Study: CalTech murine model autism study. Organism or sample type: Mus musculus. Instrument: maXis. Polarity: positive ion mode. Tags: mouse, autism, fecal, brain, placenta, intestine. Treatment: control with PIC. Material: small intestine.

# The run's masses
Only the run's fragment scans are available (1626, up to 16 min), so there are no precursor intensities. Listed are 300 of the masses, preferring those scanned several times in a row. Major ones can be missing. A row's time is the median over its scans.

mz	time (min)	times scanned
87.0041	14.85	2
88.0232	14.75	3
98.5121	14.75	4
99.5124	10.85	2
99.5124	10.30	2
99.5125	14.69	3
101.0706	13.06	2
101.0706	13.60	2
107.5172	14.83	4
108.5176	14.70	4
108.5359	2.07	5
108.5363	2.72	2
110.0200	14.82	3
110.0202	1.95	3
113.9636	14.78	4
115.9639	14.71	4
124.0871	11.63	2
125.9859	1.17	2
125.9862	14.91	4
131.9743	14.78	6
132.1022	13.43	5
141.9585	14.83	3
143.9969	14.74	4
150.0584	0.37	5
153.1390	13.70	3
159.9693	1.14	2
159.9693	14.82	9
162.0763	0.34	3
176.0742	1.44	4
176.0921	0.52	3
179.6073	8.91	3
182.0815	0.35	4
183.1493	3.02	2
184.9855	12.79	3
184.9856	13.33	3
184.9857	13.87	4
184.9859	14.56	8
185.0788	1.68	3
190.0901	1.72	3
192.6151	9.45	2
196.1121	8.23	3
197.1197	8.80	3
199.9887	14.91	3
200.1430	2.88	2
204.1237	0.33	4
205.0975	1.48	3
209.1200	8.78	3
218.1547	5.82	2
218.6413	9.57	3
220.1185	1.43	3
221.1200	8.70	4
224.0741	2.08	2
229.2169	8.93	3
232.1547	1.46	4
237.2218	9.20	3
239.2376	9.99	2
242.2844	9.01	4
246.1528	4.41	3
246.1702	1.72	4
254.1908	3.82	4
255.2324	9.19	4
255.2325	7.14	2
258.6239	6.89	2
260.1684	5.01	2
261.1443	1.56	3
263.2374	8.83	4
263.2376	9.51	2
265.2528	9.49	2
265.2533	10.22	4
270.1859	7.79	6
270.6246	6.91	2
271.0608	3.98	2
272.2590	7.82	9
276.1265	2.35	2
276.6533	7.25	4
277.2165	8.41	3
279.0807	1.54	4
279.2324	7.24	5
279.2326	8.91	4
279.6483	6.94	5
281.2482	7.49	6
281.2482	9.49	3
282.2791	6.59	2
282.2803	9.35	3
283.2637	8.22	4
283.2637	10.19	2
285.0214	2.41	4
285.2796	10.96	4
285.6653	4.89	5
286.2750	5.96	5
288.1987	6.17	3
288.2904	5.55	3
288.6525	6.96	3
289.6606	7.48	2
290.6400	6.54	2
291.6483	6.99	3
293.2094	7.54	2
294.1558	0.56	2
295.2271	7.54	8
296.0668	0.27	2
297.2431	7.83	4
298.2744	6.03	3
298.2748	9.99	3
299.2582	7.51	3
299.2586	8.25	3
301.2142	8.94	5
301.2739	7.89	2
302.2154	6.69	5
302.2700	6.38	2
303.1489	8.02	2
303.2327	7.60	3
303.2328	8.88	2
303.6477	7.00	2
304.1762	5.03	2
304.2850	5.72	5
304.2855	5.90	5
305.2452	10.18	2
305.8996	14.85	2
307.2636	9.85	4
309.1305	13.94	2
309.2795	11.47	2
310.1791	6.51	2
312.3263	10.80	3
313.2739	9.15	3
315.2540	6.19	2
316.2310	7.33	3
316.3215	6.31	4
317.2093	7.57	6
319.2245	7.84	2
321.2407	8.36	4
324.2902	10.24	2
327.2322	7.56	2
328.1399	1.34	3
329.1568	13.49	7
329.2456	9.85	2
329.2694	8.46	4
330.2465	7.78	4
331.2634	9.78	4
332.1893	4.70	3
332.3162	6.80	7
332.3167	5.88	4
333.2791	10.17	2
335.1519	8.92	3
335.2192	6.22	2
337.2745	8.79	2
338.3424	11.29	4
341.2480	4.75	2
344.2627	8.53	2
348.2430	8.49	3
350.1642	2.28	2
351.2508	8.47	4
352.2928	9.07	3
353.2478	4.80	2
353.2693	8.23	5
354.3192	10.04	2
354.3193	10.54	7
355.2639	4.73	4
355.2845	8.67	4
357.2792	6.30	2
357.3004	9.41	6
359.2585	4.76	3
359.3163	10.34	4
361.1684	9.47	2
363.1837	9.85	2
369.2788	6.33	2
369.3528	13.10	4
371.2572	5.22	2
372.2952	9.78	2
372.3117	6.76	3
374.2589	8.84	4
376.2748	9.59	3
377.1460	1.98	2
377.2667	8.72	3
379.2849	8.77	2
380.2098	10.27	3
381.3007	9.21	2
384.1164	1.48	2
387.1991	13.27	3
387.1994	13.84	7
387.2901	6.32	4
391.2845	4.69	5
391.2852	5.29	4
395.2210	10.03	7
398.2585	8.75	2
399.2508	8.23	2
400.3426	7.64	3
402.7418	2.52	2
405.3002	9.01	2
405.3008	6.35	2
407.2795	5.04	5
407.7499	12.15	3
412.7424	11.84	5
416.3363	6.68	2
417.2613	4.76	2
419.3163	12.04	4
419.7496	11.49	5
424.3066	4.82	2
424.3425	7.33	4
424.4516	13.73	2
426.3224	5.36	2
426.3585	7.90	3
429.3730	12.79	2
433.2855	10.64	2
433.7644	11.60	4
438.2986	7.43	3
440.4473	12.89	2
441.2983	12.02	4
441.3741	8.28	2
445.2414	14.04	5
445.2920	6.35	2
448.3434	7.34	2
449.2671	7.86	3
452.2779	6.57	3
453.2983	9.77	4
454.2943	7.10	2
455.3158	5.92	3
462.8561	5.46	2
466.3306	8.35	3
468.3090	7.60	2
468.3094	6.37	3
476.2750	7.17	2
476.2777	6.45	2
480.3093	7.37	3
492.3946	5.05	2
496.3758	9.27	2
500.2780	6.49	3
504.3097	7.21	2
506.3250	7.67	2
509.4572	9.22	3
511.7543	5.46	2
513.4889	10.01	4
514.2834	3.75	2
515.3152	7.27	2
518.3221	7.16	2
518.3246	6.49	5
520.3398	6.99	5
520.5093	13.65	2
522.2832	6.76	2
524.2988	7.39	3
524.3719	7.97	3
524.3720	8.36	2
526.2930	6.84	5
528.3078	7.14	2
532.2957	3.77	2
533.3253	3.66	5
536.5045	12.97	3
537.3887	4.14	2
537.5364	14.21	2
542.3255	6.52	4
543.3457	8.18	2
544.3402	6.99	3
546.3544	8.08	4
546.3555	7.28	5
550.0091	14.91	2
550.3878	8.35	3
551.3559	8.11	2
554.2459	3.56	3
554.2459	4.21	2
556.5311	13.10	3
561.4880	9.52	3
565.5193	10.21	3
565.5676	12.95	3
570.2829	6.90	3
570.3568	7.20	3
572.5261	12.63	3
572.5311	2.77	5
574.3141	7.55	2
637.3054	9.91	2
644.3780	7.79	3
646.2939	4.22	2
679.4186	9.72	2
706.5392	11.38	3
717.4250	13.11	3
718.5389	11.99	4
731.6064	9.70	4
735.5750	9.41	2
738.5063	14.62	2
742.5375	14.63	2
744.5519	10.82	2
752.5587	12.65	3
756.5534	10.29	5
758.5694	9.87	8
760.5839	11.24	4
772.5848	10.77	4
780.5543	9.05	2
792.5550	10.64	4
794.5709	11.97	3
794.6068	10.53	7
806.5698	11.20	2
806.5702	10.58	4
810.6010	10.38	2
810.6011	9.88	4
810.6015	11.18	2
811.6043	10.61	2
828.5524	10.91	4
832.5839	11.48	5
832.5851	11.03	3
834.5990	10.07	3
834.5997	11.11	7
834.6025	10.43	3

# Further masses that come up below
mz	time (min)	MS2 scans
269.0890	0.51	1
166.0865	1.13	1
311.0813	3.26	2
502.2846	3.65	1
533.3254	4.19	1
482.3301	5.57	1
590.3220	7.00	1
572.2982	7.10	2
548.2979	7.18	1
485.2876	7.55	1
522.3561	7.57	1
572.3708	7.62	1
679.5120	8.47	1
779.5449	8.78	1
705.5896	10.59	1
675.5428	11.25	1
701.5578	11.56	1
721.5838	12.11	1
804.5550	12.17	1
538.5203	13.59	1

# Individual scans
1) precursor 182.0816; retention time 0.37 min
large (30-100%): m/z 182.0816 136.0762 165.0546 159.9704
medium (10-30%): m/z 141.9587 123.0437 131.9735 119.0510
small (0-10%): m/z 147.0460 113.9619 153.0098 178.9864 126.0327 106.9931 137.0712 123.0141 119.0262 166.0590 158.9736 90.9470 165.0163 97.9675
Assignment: Likely Tyrosine, NC(Cc1ccc(O)cc1)C(=O)O (C9H11NO3, [M+H]+). Likely class: Carboxylic acids and derivatives. A better scan would help confirm this.
Structure candidates for C9H11NO3 [M+H]+, most likely first: Tyrosine, NC(Cc1ccc(O)cc1)C(=O)O (0.77) | not listed (0.23)
Peak formulas, by exact mass: 182.0816 C9H12NO3+ (precursor) | 165.0546 C9H9O3+ | 136.0762 C8H10NO+ tyrosine immonium | 123.0437 C7H7O2+

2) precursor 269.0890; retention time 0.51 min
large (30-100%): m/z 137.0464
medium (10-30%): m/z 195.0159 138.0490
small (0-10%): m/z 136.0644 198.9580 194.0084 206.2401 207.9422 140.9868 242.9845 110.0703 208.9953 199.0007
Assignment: Likely Inosine, O=c1nc[nH]c2c1ncn2C1OC(CO)C(O)C1O (C10H12N4O5, [M+H]+).
Structure candidates for C10H12N4O5 [M+H]+, most likely first: Inosine, O=c1nc[nH]c2c1ncn2C1OC(CO)C(O)C1O (0.86) | not listed (0.14)
Peak formulas, by exact mass: 195.0159 C8H5NO5+• | 137.0464 C5H5N4O+ (*n1cnc2c(=O)nc[nH]c21) | 110.0703 C5H8N3+

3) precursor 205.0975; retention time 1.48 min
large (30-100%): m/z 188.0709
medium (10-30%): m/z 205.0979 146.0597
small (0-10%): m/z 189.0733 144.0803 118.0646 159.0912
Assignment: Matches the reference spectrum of Tryptophan. Formula C11H12N2O2, ion [M+H]+, structure C(N)(Cc1c[nH]c2ccccc12)C(=O)O. Could also be O=C(O)CNCc1c[nH]c2ccccc12.
Peak formulas, by exact mass: 205.0979 C11H13N2O2+ (precursor) | 188.0709 C11H10NO2+ | 159.0912 C10H11N2+ | 146.0597 C9H8NO+ | 144.0803 C10H10N+ | 118.0646 C8H8N+

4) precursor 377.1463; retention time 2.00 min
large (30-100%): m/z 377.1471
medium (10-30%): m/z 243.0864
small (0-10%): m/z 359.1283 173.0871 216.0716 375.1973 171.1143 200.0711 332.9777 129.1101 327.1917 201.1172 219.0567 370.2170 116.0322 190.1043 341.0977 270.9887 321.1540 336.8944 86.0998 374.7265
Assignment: [M+H]+ of C17H20N4O6; best candidate, uncertain: Riboflavin, Cc1cc2nc3c(=O)[nH]c(=O)nc-3n(CC(O)C(O)C(O)CO)c2cc1C.

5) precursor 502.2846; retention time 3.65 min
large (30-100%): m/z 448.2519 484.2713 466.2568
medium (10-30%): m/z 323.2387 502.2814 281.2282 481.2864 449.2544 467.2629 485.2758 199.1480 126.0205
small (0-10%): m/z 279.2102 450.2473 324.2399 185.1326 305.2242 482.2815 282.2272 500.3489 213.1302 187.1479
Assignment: [M+H]+ of C25H43NO7S; a weak lead is CC(CC(=O)NCCS(=O)(=O)O)C1CCC2C3C(O)CC4CC(O)CCC4(C)C3CC(O)C12C or something close to it. Likely class: Steroids and steroid derivatives.
Peak formulas, by exact mass: 502.2814 C25H44NO7S+ (precursor) | 484.2713 C25H42NO6S+ | 448.2519 C25H38NO4S+ | 213.1302 C12H21OS+ | 199.1480 C15H19+ | 187.1479 C14H19+ | 185.1326 C14H17+

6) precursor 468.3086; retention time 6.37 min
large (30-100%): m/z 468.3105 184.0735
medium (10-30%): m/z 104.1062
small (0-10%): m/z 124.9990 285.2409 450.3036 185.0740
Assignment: [M+H]+ of LPC 14:0, C22H46NO7P (rule-based lipid annotation).
Peak formulas, by exact mass: 468.3105 C22H47NO7P+ (precursor) | 184.0735 C5H15NO4P+ | 124.9990 C2H6O4P+ | 104.1062 C5H14NO+

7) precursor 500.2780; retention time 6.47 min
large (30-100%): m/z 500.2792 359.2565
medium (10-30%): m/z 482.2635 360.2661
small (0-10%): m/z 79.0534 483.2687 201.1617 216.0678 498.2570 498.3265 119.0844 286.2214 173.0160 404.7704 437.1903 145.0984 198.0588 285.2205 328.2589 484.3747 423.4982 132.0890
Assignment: LPE 20:5, C25H42NO7P, [M+H]+; lysophosphatidylethanolamine by its class-specific fragments.
Peak formulas, by exact mass: 500.2792 C25H43NO7P+ (precursor) | 360.2661 C19H39NO3P+ | 285.2205 C20H29O+ | 79.0534 C6H7+

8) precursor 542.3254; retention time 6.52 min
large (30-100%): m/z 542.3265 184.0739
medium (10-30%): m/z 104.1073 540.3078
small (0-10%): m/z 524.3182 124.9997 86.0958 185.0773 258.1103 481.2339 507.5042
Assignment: LPC 20:5, C28H48NO7P, [M+H]+; lysophosphatidylcholine by its class-specific fragments.
Peak formulas, by exact mass: 542.3265 C28H49NO7P+ (precursor) | 258.1103 C8H21NO6P+ | 184.0739 C5H15NO4P+ | 124.9997 C2H6O4P+ | 104.1073 C5H14NO+ | 86.0958 C5H12N+

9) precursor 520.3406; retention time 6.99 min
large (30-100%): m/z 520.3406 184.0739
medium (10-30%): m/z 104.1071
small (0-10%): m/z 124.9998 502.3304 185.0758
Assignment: [M+H]+ of LPC 18:2, C26H50NO7P (rule-based lipid annotation).
Peak formulas, by exact mass: 520.3406 C26H51NO7P+ (precursor) | 502.3304 C26H49NO6P+ | 184.0739 C5H15NO4P+ | 124.9998 C2H6O4P+ | 104.1071 C5H14NO+

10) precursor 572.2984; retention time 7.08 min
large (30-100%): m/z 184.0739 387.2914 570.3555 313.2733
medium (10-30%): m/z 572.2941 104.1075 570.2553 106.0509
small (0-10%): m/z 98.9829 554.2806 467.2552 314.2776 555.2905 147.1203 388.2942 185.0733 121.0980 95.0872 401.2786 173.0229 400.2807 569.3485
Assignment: Probably LPS 22:5, C28H46NO9P, as [M+H]+.
Peak formulas, by exact mass: 572.2941 C28H47NO9P+ (precursor) | 467.2552 C25H40O6P+ | 313.2733 C19H37O3+ | 184.0739 C5H15NO4P+ | 104.1075 C5H14NO+

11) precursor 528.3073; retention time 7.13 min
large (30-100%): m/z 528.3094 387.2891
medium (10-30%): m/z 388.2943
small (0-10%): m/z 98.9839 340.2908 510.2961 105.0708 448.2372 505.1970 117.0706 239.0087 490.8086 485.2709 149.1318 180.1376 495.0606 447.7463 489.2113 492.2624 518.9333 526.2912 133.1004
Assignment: LPE 22:5, C27H46NO7P, [M+H]+; lysophosphatidylethanolamine by its class-specific fragments.
Peak formulas, by exact mass: 528.3094 C27H47NO7P+ (precursor) | 510.2961 C27H45NO6P+ | 448.2372 C25H37O5P+• | 387.2891 C25H39O3+ | 180.1376 C11H18NO+ | 149.1318 C11H17+ | 133.1004 C10H13+ | 117.0706 C9H9+ | 105.0708 C8H9+ | 98.9839 H4O4P+

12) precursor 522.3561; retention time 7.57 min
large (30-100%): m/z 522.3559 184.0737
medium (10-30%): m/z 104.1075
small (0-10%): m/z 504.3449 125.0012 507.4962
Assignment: Fragments are those of a lysophosphatidylcholine. Mass fits LPC 18:1, C26H52NO7P, as [M+H]+.
Peak formulas, by exact mass: 522.3559 C26H53NO7P+ (precursor) | 504.3449 C26H51NO6P+ | 184.0737 C5H15NO4P+ | 104.1075 C5H14NO+

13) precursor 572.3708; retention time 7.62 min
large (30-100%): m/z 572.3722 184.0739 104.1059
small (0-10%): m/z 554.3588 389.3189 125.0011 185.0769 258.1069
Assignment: Fragments are those of a lysophosphatidylcholine. Mass fits LPC 22:4, C30H54NO7P, as [M+H]+.
Peak formulas, by exact mass: 572.3722 C30H55NO7P+ (precursor) | 554.3588 C30H53NO6P+ | 184.0739 C5H15NO4P+

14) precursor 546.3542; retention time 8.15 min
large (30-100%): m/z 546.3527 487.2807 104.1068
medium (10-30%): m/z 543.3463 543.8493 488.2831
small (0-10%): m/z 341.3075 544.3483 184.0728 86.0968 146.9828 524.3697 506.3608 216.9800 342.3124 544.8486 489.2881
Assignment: Probably LPC 18:0, C26H54NO7P, as [M+Na]+.
Peak formulas, by exact mass: 546.3527 C26H54NNaO7P+ (precursor) | 506.3608 C26H53NO6P+ | 487.2807 C23H45NaO7P+ | 341.3075 C24H39N+• | 104.1068 C5H14NO+ | 86.0968 C5H12N+

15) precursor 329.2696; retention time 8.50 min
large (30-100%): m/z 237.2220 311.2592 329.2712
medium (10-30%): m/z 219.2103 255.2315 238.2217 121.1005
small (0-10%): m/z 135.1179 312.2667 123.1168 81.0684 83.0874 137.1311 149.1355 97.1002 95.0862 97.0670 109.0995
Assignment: Probably MG 16:1, C19H36O4, as [M+H]+.
Peak formulas, by exact mass: 329.2712 C19H37O4+ (precursor) | 255.2315 C16H31O2+ | 237.2220 C16H29O+ | 219.2103 C16H27+ | 123.1168 C9H15+ | 121.1005 C9H13+ | 97.1002 C7H13+ | 95.0862 C7H11+

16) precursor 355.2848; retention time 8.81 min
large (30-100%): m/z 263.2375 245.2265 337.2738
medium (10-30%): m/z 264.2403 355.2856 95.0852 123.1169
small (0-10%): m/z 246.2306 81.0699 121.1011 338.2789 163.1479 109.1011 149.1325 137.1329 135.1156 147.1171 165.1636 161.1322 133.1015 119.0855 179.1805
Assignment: Lipid MG 18:2 (C21H38O4, [M+H]+), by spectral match.
Peak formulas, by exact mass: 355.2856 C21H39O4+ (precursor) | 337.2738 C21H37O3+ | 263.2375 C18H31O+ | 245.2265 C18H29+ | 165.1636 C12H21+ | 163.1479 C12H19+ | 161.1322 C12H17+ | 149.1325 C11H17+ | 147.1171 C11H15+ | 137.1329 C10H17+ | 133.1015 C10H13+ | 123.1169 C9H15+ | 121.1011 C9H13+ | 119.0855 C9H11+ | 109.1011 C8H13+ | 95.0852 C7H11+ | 81.0699 C6H9+

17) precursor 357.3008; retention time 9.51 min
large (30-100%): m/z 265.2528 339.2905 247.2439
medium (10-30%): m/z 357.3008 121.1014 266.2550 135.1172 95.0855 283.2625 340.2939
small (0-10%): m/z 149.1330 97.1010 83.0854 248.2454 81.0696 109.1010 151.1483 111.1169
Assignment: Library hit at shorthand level: MG 18:1 | C21H40O4 | [M+H]+.
Peak formulas, by exact mass: 357.3008 C21H41O4+ (precursor) | 283.2625 C18H35O2+ | 265.2528 C18H33O+ | 151.1483 C11H19+ | 149.1330 C11H17+ | 135.1172 C10H15+ | 121.1014 C9H13+ | 111.1169 C8H15+ | 109.1010 C8H13+ | 97.1010 C7H13+ | 95.0855 C7H11+ | 83.0854 C6H11+ | 81.0696 C6H9+

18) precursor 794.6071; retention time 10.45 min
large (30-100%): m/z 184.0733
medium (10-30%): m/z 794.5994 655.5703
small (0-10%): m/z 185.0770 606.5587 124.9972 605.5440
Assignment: Lipid: PC O-38:5 (C46H84NO7P, [M+H]+).
Peak formulas, by exact mass: 794.5994 C46H85NO7P+ (precursor) | 184.0733 C5H15NO4P+

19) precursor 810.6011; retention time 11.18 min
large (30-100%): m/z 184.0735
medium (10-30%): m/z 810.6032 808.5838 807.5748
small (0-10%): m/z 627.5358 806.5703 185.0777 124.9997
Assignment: [M+H]+ of PC 38:4, C46H84NO8P (rule-based lipid annotation).
Peak formulas, by exact mass: 810.6032 C46H85NO8P+ (precursor) | 627.5358 C41H71O4+ | 184.0735 C5H15NO4P+ | 124.9997 C2H6O4P+

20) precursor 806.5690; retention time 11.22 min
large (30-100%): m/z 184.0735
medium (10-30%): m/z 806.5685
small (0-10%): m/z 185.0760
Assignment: Lipid: PC 38:6 (C46H80NO8P, [M+H]+).
Peak formulas, by exact mass: 806.5685 C46H81NO8P+ (precursor) | 184.0735 C5H15NO4P+

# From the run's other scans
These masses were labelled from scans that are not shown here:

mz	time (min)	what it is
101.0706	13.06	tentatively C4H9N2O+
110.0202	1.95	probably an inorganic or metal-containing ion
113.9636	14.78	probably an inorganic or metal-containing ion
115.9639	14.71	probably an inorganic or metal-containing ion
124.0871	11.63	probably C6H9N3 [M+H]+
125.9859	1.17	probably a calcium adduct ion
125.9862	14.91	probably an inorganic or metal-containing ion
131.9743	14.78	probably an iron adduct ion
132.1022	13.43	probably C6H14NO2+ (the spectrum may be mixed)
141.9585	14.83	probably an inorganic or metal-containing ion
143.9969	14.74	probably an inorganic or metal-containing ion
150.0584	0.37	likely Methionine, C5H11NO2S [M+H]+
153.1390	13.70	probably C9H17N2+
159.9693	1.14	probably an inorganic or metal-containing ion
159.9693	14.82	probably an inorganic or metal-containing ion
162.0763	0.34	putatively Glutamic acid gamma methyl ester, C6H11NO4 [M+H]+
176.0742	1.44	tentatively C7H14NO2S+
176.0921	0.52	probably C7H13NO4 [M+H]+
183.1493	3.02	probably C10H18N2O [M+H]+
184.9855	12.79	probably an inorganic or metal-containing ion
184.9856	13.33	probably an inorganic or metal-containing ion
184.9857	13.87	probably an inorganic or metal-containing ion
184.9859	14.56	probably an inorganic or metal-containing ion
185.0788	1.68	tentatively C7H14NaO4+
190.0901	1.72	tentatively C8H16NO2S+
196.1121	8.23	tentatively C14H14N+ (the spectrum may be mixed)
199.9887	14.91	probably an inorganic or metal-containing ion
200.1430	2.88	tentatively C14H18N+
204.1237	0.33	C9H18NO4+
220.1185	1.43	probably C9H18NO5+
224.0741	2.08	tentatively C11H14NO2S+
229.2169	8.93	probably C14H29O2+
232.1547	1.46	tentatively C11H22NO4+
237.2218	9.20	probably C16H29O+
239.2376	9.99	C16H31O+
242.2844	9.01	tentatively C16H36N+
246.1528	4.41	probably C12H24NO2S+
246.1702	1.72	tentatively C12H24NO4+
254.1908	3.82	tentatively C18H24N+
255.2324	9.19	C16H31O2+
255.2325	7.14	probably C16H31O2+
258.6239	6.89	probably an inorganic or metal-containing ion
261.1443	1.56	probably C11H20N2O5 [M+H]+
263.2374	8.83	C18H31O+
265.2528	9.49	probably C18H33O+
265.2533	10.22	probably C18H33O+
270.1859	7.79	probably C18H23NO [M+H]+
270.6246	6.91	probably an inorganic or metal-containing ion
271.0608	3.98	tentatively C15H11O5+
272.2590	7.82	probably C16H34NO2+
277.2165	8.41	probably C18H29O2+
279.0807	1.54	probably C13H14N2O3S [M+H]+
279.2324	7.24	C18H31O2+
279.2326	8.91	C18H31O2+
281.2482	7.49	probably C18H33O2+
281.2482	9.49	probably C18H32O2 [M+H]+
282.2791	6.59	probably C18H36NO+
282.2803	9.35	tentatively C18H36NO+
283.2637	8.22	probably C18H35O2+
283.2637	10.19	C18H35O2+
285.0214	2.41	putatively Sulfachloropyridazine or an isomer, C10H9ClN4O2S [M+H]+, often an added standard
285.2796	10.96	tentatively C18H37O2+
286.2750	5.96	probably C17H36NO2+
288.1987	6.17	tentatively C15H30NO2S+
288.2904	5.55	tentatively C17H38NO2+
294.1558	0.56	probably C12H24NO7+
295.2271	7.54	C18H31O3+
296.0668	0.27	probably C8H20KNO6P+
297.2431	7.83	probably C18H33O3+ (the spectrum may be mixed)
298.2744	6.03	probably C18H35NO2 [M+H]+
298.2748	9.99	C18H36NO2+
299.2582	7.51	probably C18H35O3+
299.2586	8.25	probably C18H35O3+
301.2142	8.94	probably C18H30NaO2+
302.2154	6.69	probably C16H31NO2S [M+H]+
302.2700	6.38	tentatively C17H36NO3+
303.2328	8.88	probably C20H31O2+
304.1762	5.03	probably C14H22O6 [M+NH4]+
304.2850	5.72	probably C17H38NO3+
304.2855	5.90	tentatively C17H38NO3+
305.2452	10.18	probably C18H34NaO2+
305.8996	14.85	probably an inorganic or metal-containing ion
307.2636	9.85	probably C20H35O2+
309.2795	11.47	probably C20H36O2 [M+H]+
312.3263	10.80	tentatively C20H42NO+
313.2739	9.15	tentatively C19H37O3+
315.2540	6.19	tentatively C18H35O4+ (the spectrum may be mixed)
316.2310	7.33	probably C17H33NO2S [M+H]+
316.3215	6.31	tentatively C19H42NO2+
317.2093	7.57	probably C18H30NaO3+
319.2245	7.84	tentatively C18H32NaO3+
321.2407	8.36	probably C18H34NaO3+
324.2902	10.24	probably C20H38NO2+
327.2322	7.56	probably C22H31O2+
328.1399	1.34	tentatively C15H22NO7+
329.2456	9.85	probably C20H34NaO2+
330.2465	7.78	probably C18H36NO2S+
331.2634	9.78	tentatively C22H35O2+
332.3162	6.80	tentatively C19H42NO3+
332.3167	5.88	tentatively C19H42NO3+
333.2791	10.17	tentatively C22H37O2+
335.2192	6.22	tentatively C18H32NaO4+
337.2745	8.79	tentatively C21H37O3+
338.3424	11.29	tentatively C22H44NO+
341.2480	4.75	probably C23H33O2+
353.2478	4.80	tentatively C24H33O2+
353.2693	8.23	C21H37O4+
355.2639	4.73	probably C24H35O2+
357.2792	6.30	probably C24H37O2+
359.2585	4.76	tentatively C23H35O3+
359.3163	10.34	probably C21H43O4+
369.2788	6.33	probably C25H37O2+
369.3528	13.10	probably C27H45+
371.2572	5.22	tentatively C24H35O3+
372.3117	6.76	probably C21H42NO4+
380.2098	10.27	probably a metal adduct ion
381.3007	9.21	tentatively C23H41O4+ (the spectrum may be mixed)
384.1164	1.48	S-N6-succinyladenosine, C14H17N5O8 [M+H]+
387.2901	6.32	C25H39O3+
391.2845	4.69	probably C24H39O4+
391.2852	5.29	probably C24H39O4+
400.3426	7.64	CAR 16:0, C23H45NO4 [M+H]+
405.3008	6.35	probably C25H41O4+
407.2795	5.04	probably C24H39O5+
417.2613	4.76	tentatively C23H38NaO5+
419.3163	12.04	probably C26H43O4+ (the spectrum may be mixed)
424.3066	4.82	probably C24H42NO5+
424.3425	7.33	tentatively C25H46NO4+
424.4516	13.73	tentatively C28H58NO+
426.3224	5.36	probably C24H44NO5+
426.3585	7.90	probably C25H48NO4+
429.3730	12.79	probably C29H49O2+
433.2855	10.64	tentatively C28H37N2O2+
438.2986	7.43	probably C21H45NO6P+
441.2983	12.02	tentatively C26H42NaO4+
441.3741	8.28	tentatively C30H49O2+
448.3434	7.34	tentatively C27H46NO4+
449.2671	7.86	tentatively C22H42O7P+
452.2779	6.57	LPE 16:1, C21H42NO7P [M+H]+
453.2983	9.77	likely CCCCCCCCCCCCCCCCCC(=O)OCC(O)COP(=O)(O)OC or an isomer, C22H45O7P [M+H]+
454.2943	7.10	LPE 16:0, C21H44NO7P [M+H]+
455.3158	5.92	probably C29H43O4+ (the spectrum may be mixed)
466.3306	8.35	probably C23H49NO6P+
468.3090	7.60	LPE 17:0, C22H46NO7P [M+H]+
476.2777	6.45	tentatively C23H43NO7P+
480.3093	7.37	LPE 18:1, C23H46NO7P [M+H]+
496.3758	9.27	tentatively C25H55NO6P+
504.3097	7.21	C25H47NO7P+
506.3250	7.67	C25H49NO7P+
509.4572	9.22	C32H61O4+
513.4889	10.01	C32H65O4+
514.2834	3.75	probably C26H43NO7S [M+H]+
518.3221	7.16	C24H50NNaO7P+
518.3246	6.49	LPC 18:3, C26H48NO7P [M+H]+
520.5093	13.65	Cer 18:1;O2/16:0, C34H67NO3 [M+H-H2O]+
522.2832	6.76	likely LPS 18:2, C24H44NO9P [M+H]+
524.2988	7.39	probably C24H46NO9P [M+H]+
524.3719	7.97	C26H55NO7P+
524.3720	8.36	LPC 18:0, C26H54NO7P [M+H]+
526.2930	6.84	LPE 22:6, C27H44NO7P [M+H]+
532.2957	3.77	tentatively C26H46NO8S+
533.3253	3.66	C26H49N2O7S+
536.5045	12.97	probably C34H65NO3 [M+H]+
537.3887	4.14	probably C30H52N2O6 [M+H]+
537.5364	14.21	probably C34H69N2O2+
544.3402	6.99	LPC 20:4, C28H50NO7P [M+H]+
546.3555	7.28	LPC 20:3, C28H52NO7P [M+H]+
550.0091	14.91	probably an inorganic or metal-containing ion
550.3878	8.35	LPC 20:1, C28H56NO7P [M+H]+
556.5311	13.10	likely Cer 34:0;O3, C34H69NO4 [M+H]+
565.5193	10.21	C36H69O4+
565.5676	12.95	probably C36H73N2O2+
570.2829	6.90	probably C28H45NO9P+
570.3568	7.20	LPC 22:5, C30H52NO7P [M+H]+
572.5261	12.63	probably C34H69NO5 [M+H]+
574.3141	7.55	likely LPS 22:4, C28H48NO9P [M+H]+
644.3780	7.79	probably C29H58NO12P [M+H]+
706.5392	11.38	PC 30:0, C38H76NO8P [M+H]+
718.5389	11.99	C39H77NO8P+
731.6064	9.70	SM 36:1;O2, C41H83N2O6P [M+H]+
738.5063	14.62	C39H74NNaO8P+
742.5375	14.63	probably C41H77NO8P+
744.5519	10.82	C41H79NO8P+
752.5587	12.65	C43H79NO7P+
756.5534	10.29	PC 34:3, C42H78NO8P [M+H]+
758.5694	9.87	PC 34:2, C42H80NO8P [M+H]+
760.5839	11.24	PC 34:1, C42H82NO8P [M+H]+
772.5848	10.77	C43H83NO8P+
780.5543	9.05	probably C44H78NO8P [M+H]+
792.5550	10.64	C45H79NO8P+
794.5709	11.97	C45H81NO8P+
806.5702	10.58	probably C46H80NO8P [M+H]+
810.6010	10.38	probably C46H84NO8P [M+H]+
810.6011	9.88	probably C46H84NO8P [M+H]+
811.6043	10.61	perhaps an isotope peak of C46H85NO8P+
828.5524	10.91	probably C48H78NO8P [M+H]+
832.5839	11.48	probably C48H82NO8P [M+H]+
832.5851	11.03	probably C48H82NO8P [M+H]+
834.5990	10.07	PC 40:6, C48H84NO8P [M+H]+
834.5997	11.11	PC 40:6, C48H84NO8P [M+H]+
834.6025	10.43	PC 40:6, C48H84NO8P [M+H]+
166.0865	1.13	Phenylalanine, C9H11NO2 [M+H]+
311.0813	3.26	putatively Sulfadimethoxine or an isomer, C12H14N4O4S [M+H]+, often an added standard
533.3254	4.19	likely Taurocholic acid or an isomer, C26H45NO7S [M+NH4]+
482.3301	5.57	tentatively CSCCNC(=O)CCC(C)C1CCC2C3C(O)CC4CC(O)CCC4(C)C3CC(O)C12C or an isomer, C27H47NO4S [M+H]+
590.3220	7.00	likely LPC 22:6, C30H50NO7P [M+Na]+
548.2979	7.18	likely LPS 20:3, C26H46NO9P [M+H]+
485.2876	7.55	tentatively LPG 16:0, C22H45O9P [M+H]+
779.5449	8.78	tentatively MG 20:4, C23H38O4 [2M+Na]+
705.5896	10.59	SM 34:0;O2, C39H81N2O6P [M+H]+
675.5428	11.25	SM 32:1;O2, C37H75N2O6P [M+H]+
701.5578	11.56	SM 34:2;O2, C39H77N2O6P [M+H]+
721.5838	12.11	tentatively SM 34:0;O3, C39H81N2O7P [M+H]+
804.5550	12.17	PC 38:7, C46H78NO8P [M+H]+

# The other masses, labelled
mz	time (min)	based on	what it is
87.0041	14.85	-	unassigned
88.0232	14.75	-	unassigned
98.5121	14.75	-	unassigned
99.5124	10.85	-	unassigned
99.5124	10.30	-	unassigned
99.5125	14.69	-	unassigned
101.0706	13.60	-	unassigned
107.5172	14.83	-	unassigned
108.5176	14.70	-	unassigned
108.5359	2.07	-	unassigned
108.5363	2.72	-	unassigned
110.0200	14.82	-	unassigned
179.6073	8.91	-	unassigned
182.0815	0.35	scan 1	likely Tyrosine, C9H11NO3 [M+H]+
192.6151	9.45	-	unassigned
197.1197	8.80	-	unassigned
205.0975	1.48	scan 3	putatively Tryptophan or an isomer, C11H12N2O2 [M+H]+
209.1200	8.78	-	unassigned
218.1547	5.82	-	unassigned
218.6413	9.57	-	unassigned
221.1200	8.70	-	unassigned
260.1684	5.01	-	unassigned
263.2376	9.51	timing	probably [M+H-H2O]+ of the molecule that gives 281.2482 (C18H32O2)
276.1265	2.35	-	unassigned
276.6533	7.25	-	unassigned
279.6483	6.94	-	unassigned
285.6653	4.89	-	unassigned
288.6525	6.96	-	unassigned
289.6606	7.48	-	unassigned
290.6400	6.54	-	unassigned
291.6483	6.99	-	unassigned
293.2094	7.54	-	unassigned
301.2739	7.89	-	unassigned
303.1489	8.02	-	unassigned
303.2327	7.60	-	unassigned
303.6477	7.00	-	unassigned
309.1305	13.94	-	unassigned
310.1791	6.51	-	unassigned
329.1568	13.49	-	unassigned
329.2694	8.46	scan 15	likely MG 16:1, C19H36O4 [M+H]+
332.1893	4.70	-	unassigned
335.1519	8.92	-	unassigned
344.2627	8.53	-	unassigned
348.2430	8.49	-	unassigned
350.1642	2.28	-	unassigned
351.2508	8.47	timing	probably [M+Na]+ of the molecule that gives 329.2694 (likely MG 16:1)
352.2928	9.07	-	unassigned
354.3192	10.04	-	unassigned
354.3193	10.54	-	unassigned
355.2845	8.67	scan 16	putatively MG 18:2, C21H38O4 [M+H]+
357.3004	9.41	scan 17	putatively MG 18:1, C21H40O4 [M+H]+
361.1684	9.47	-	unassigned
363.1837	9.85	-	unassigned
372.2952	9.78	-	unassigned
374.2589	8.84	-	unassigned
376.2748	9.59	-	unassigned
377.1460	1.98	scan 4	tentatively Riboflavin, C17H20N4O6 [M+H]+
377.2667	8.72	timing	probably [M+Na]+ of the molecule that gives 355.2845 (putatively MG 18:2)
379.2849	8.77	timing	probably [M+H]+ of the molecule that gives 779.5449 (tentatively MG 20:4)
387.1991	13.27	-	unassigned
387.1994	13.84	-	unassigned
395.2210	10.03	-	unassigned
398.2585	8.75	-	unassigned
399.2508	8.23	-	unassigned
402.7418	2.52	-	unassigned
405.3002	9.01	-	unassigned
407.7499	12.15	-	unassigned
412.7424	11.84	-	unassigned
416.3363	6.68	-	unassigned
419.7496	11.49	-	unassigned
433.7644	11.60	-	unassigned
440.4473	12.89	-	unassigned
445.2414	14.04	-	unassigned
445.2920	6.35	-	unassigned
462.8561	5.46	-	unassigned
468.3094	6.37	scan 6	LPC 14:0, C22H46NO7P [M+H]+
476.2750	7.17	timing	probably [M+Na]+ of the molecule that gives 454.2943 (LPE 16:0)
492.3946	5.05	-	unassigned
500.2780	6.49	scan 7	LPE 20:5, C25H42NO7P [M+H]+
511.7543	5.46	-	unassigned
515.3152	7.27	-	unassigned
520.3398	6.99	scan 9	LPC 18:2, C26H50NO7P [M+H]+
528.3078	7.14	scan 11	LPE 22:5, C27H46NO7P [M+H]+
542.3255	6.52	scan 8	LPC 20:5, C28H48NO7P [M+H]+
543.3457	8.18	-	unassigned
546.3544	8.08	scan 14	likely LPC 18:0, C26H54NO7P [M+Na]+
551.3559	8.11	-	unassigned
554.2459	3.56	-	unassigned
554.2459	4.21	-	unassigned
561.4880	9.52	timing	probably [2M+H]+ of the molecule that gives 281.2482 (C18H32O2)
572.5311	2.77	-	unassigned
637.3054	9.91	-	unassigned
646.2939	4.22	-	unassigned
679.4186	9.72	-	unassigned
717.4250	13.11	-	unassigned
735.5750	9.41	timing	probably [2M+Na]+ of the molecule that gives 357.3004 (putatively MG 18:1)
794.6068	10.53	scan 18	PC O-38:5, C46H84NO7P [M+H]+
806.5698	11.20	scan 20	PC 38:6, C46H80NO8P [M+H]+
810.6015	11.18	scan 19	PC 38:4, C46H84NO8P [M+H]+
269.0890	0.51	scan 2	likely Inosine, C10H12N4O5 [M+H]+
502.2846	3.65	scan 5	tentatively CC(CC(=O)NCCS(=O)(=O)O)C1CCC2C3C(O)CC4CC(O)CCC4(C)C3CC(O)C12C or an isomer, C25H43NO7S [M+H]+
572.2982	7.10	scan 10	likely LPS 22:5, C28H46NO9P [M+H]+
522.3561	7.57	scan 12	LPC 18:1, C26H52NO7P [M+H]+
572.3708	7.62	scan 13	LPC 22:4, C30H54NO7P [M+H]+
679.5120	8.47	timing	probably [2M+Na]+ of the molecule that gives 329.2694 (likely MG 16:1)
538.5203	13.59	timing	probably [M+H]+ of the molecule that gives 520.5093 (Cer 18:1;O2/16:0)

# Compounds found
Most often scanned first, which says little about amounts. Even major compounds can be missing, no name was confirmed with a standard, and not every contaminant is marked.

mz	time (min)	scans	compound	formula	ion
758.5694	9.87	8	PC 34:2	C42H80NO8P	[M+H]+
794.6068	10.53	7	PC O-38:5	C46H84NO7P	[M+H]+
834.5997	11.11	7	PC 40:6	C48H84NO8P	[M+H]+
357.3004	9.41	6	putatively MG 18:1	C21H40O4	[M+H]+
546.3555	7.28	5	LPC 20:3	C28H52NO7P	[M+H]+
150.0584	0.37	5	likely Methionine	C5H11NO2S	[M+H]+
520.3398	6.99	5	LPC 18:2	C26H50NO7P	[M+H]+
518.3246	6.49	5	LPC 18:3	C26H48NO7P	[M+H]+
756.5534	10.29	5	PC 34:3	C42H78NO8P	[M+H]+
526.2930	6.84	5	LPE 22:6	C27H44NO7P	[M+H]+
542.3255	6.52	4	LPC 20:5	C28H48NO7P	[M+H]+
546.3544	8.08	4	likely LPC 18:0	C26H54NO7P	[M+Na]+
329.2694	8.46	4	likely MG 16:1	C19H36O4	[M+H]+
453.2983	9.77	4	likely CCCCCCCCCCCCCCCCCC(=O)OCC(O)COP(=O)(O)OC or an isomer	C22H45O7P	[M+H]+
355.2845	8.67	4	putatively MG 18:2	C21H38O4	[M+H]+
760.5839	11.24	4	PC 34:1	C42H82NO8P	[M+H]+
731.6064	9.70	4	SM 36:1;O2	C41H83N2O6P	[M+H]+
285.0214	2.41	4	putatively Sulfachloropyridazine or an isomer, often an added standard	C10H9ClN4O2S	[M+H]+
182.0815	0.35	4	likely Tyrosine	C9H11NO3	[M+H]+
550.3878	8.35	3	LPC 20:1	C28H56NO7P	[M+H]+
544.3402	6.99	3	LPC 20:4	C28H50NO7P	[M+H]+
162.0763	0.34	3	putatively Glutamic acid gamma methyl ester	C6H11NO4	[M+H]+
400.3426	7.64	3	CAR 16:0	C23H45NO4	[M+H]+
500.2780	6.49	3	LPE 20:5	C25H42NO7P	[M+H]+
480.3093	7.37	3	LPE 18:1	C23H46NO7P	[M+H]+
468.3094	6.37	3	LPC 14:0	C22H46NO7P	[M+H]+
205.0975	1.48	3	putatively Tryptophan or an isomer	C11H12N2O2	[M+H]+
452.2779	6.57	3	LPE 16:1	C21H42NO7P	[M+H]+
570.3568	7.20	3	LPC 22:5	C30H52NO7P	[M+H]+
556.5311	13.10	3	likely Cer 34:0;O3	C34H69NO4	[M+H]+
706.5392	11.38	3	PC 30:0	C38H76NO8P	[M+H]+
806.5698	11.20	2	PC 38:6	C46H80NO8P	[M+H]+
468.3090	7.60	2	LPE 17:0	C22H46NO7P	[M+H]+
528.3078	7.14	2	LPE 22:5	C27H46NO7P	[M+H]+
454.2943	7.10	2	LPE 16:0	C21H44NO7P	[M+H]+
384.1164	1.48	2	S-N6-succinyladenosine	C14H17N5O8	[M+H]+
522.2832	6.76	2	likely LPS 18:2	C24H44NO9P	[M+H]+
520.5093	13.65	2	Cer 18:1;O2/16:0	C34H67NO3	[M+H-H2O]+
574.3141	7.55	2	likely LPS 22:4	C28H48NO9P	[M+H]+
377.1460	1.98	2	tentatively Riboflavin	C17H20N4O6	[M+H]+
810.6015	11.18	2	PC 38:4	C46H84NO8P	[M+H]+
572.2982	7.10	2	likely LPS 22:5	C28H46NO9P	[M+H]+
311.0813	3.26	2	putatively Sulfadimethoxine or an isomer, often an added standard	C12H14N4O4S	[M+H]+
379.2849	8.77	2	tentatively MG 20:4	C23H38O4	probably [M+H]+
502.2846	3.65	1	tentatively CC(CC(=O)NCCS(=O)(=O)O)C1CCC2C3C(O)CC4CC(O)CCC4(C)C3CC(O)C12C or an isomer	C25H43NO7S	[M+H]+
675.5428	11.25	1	SM 32:1;O2	C37H75N2O6P	[M+H]+
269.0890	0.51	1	likely Inosine	C10H12N4O5	[M+H]+
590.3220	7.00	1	likely LPC 22:6	C30H50NO7P	[M+Na]+
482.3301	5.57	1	tentatively CSCCNC(=O)CCC(C)C1CCC2C3C(O)CC4CC(O)CCC4(C)C3CC(O)C12C or an isomer	C27H47NO4S	[M+H]+
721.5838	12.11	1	tentatively SM 34:0;O3	C39H81N2O7P	[M+H]+
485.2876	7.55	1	tentatively LPG 16:0	C22H45O9P	[M+H]+
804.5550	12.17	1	PC 38:7	C46H78NO8P	[M+H]+
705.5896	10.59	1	SM 34:0;O2	C39H81N2O6P	[M+H]+
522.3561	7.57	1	LPC 18:1	C26H52NO7P	[M+H]+
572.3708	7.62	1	LPC 22:4	C30H54NO7P	[M+H]+
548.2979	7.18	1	likely LPS 20:3	C26H46NO9P	[M+H]+
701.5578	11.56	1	SM 34:2;O2	C39H77N2O6P	[M+H]+
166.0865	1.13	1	Phenylalanine	C9H11NO2	[M+H]+
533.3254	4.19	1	likely Taurocholic acid or an isomer	C26H45NO7S	[M+NH4]+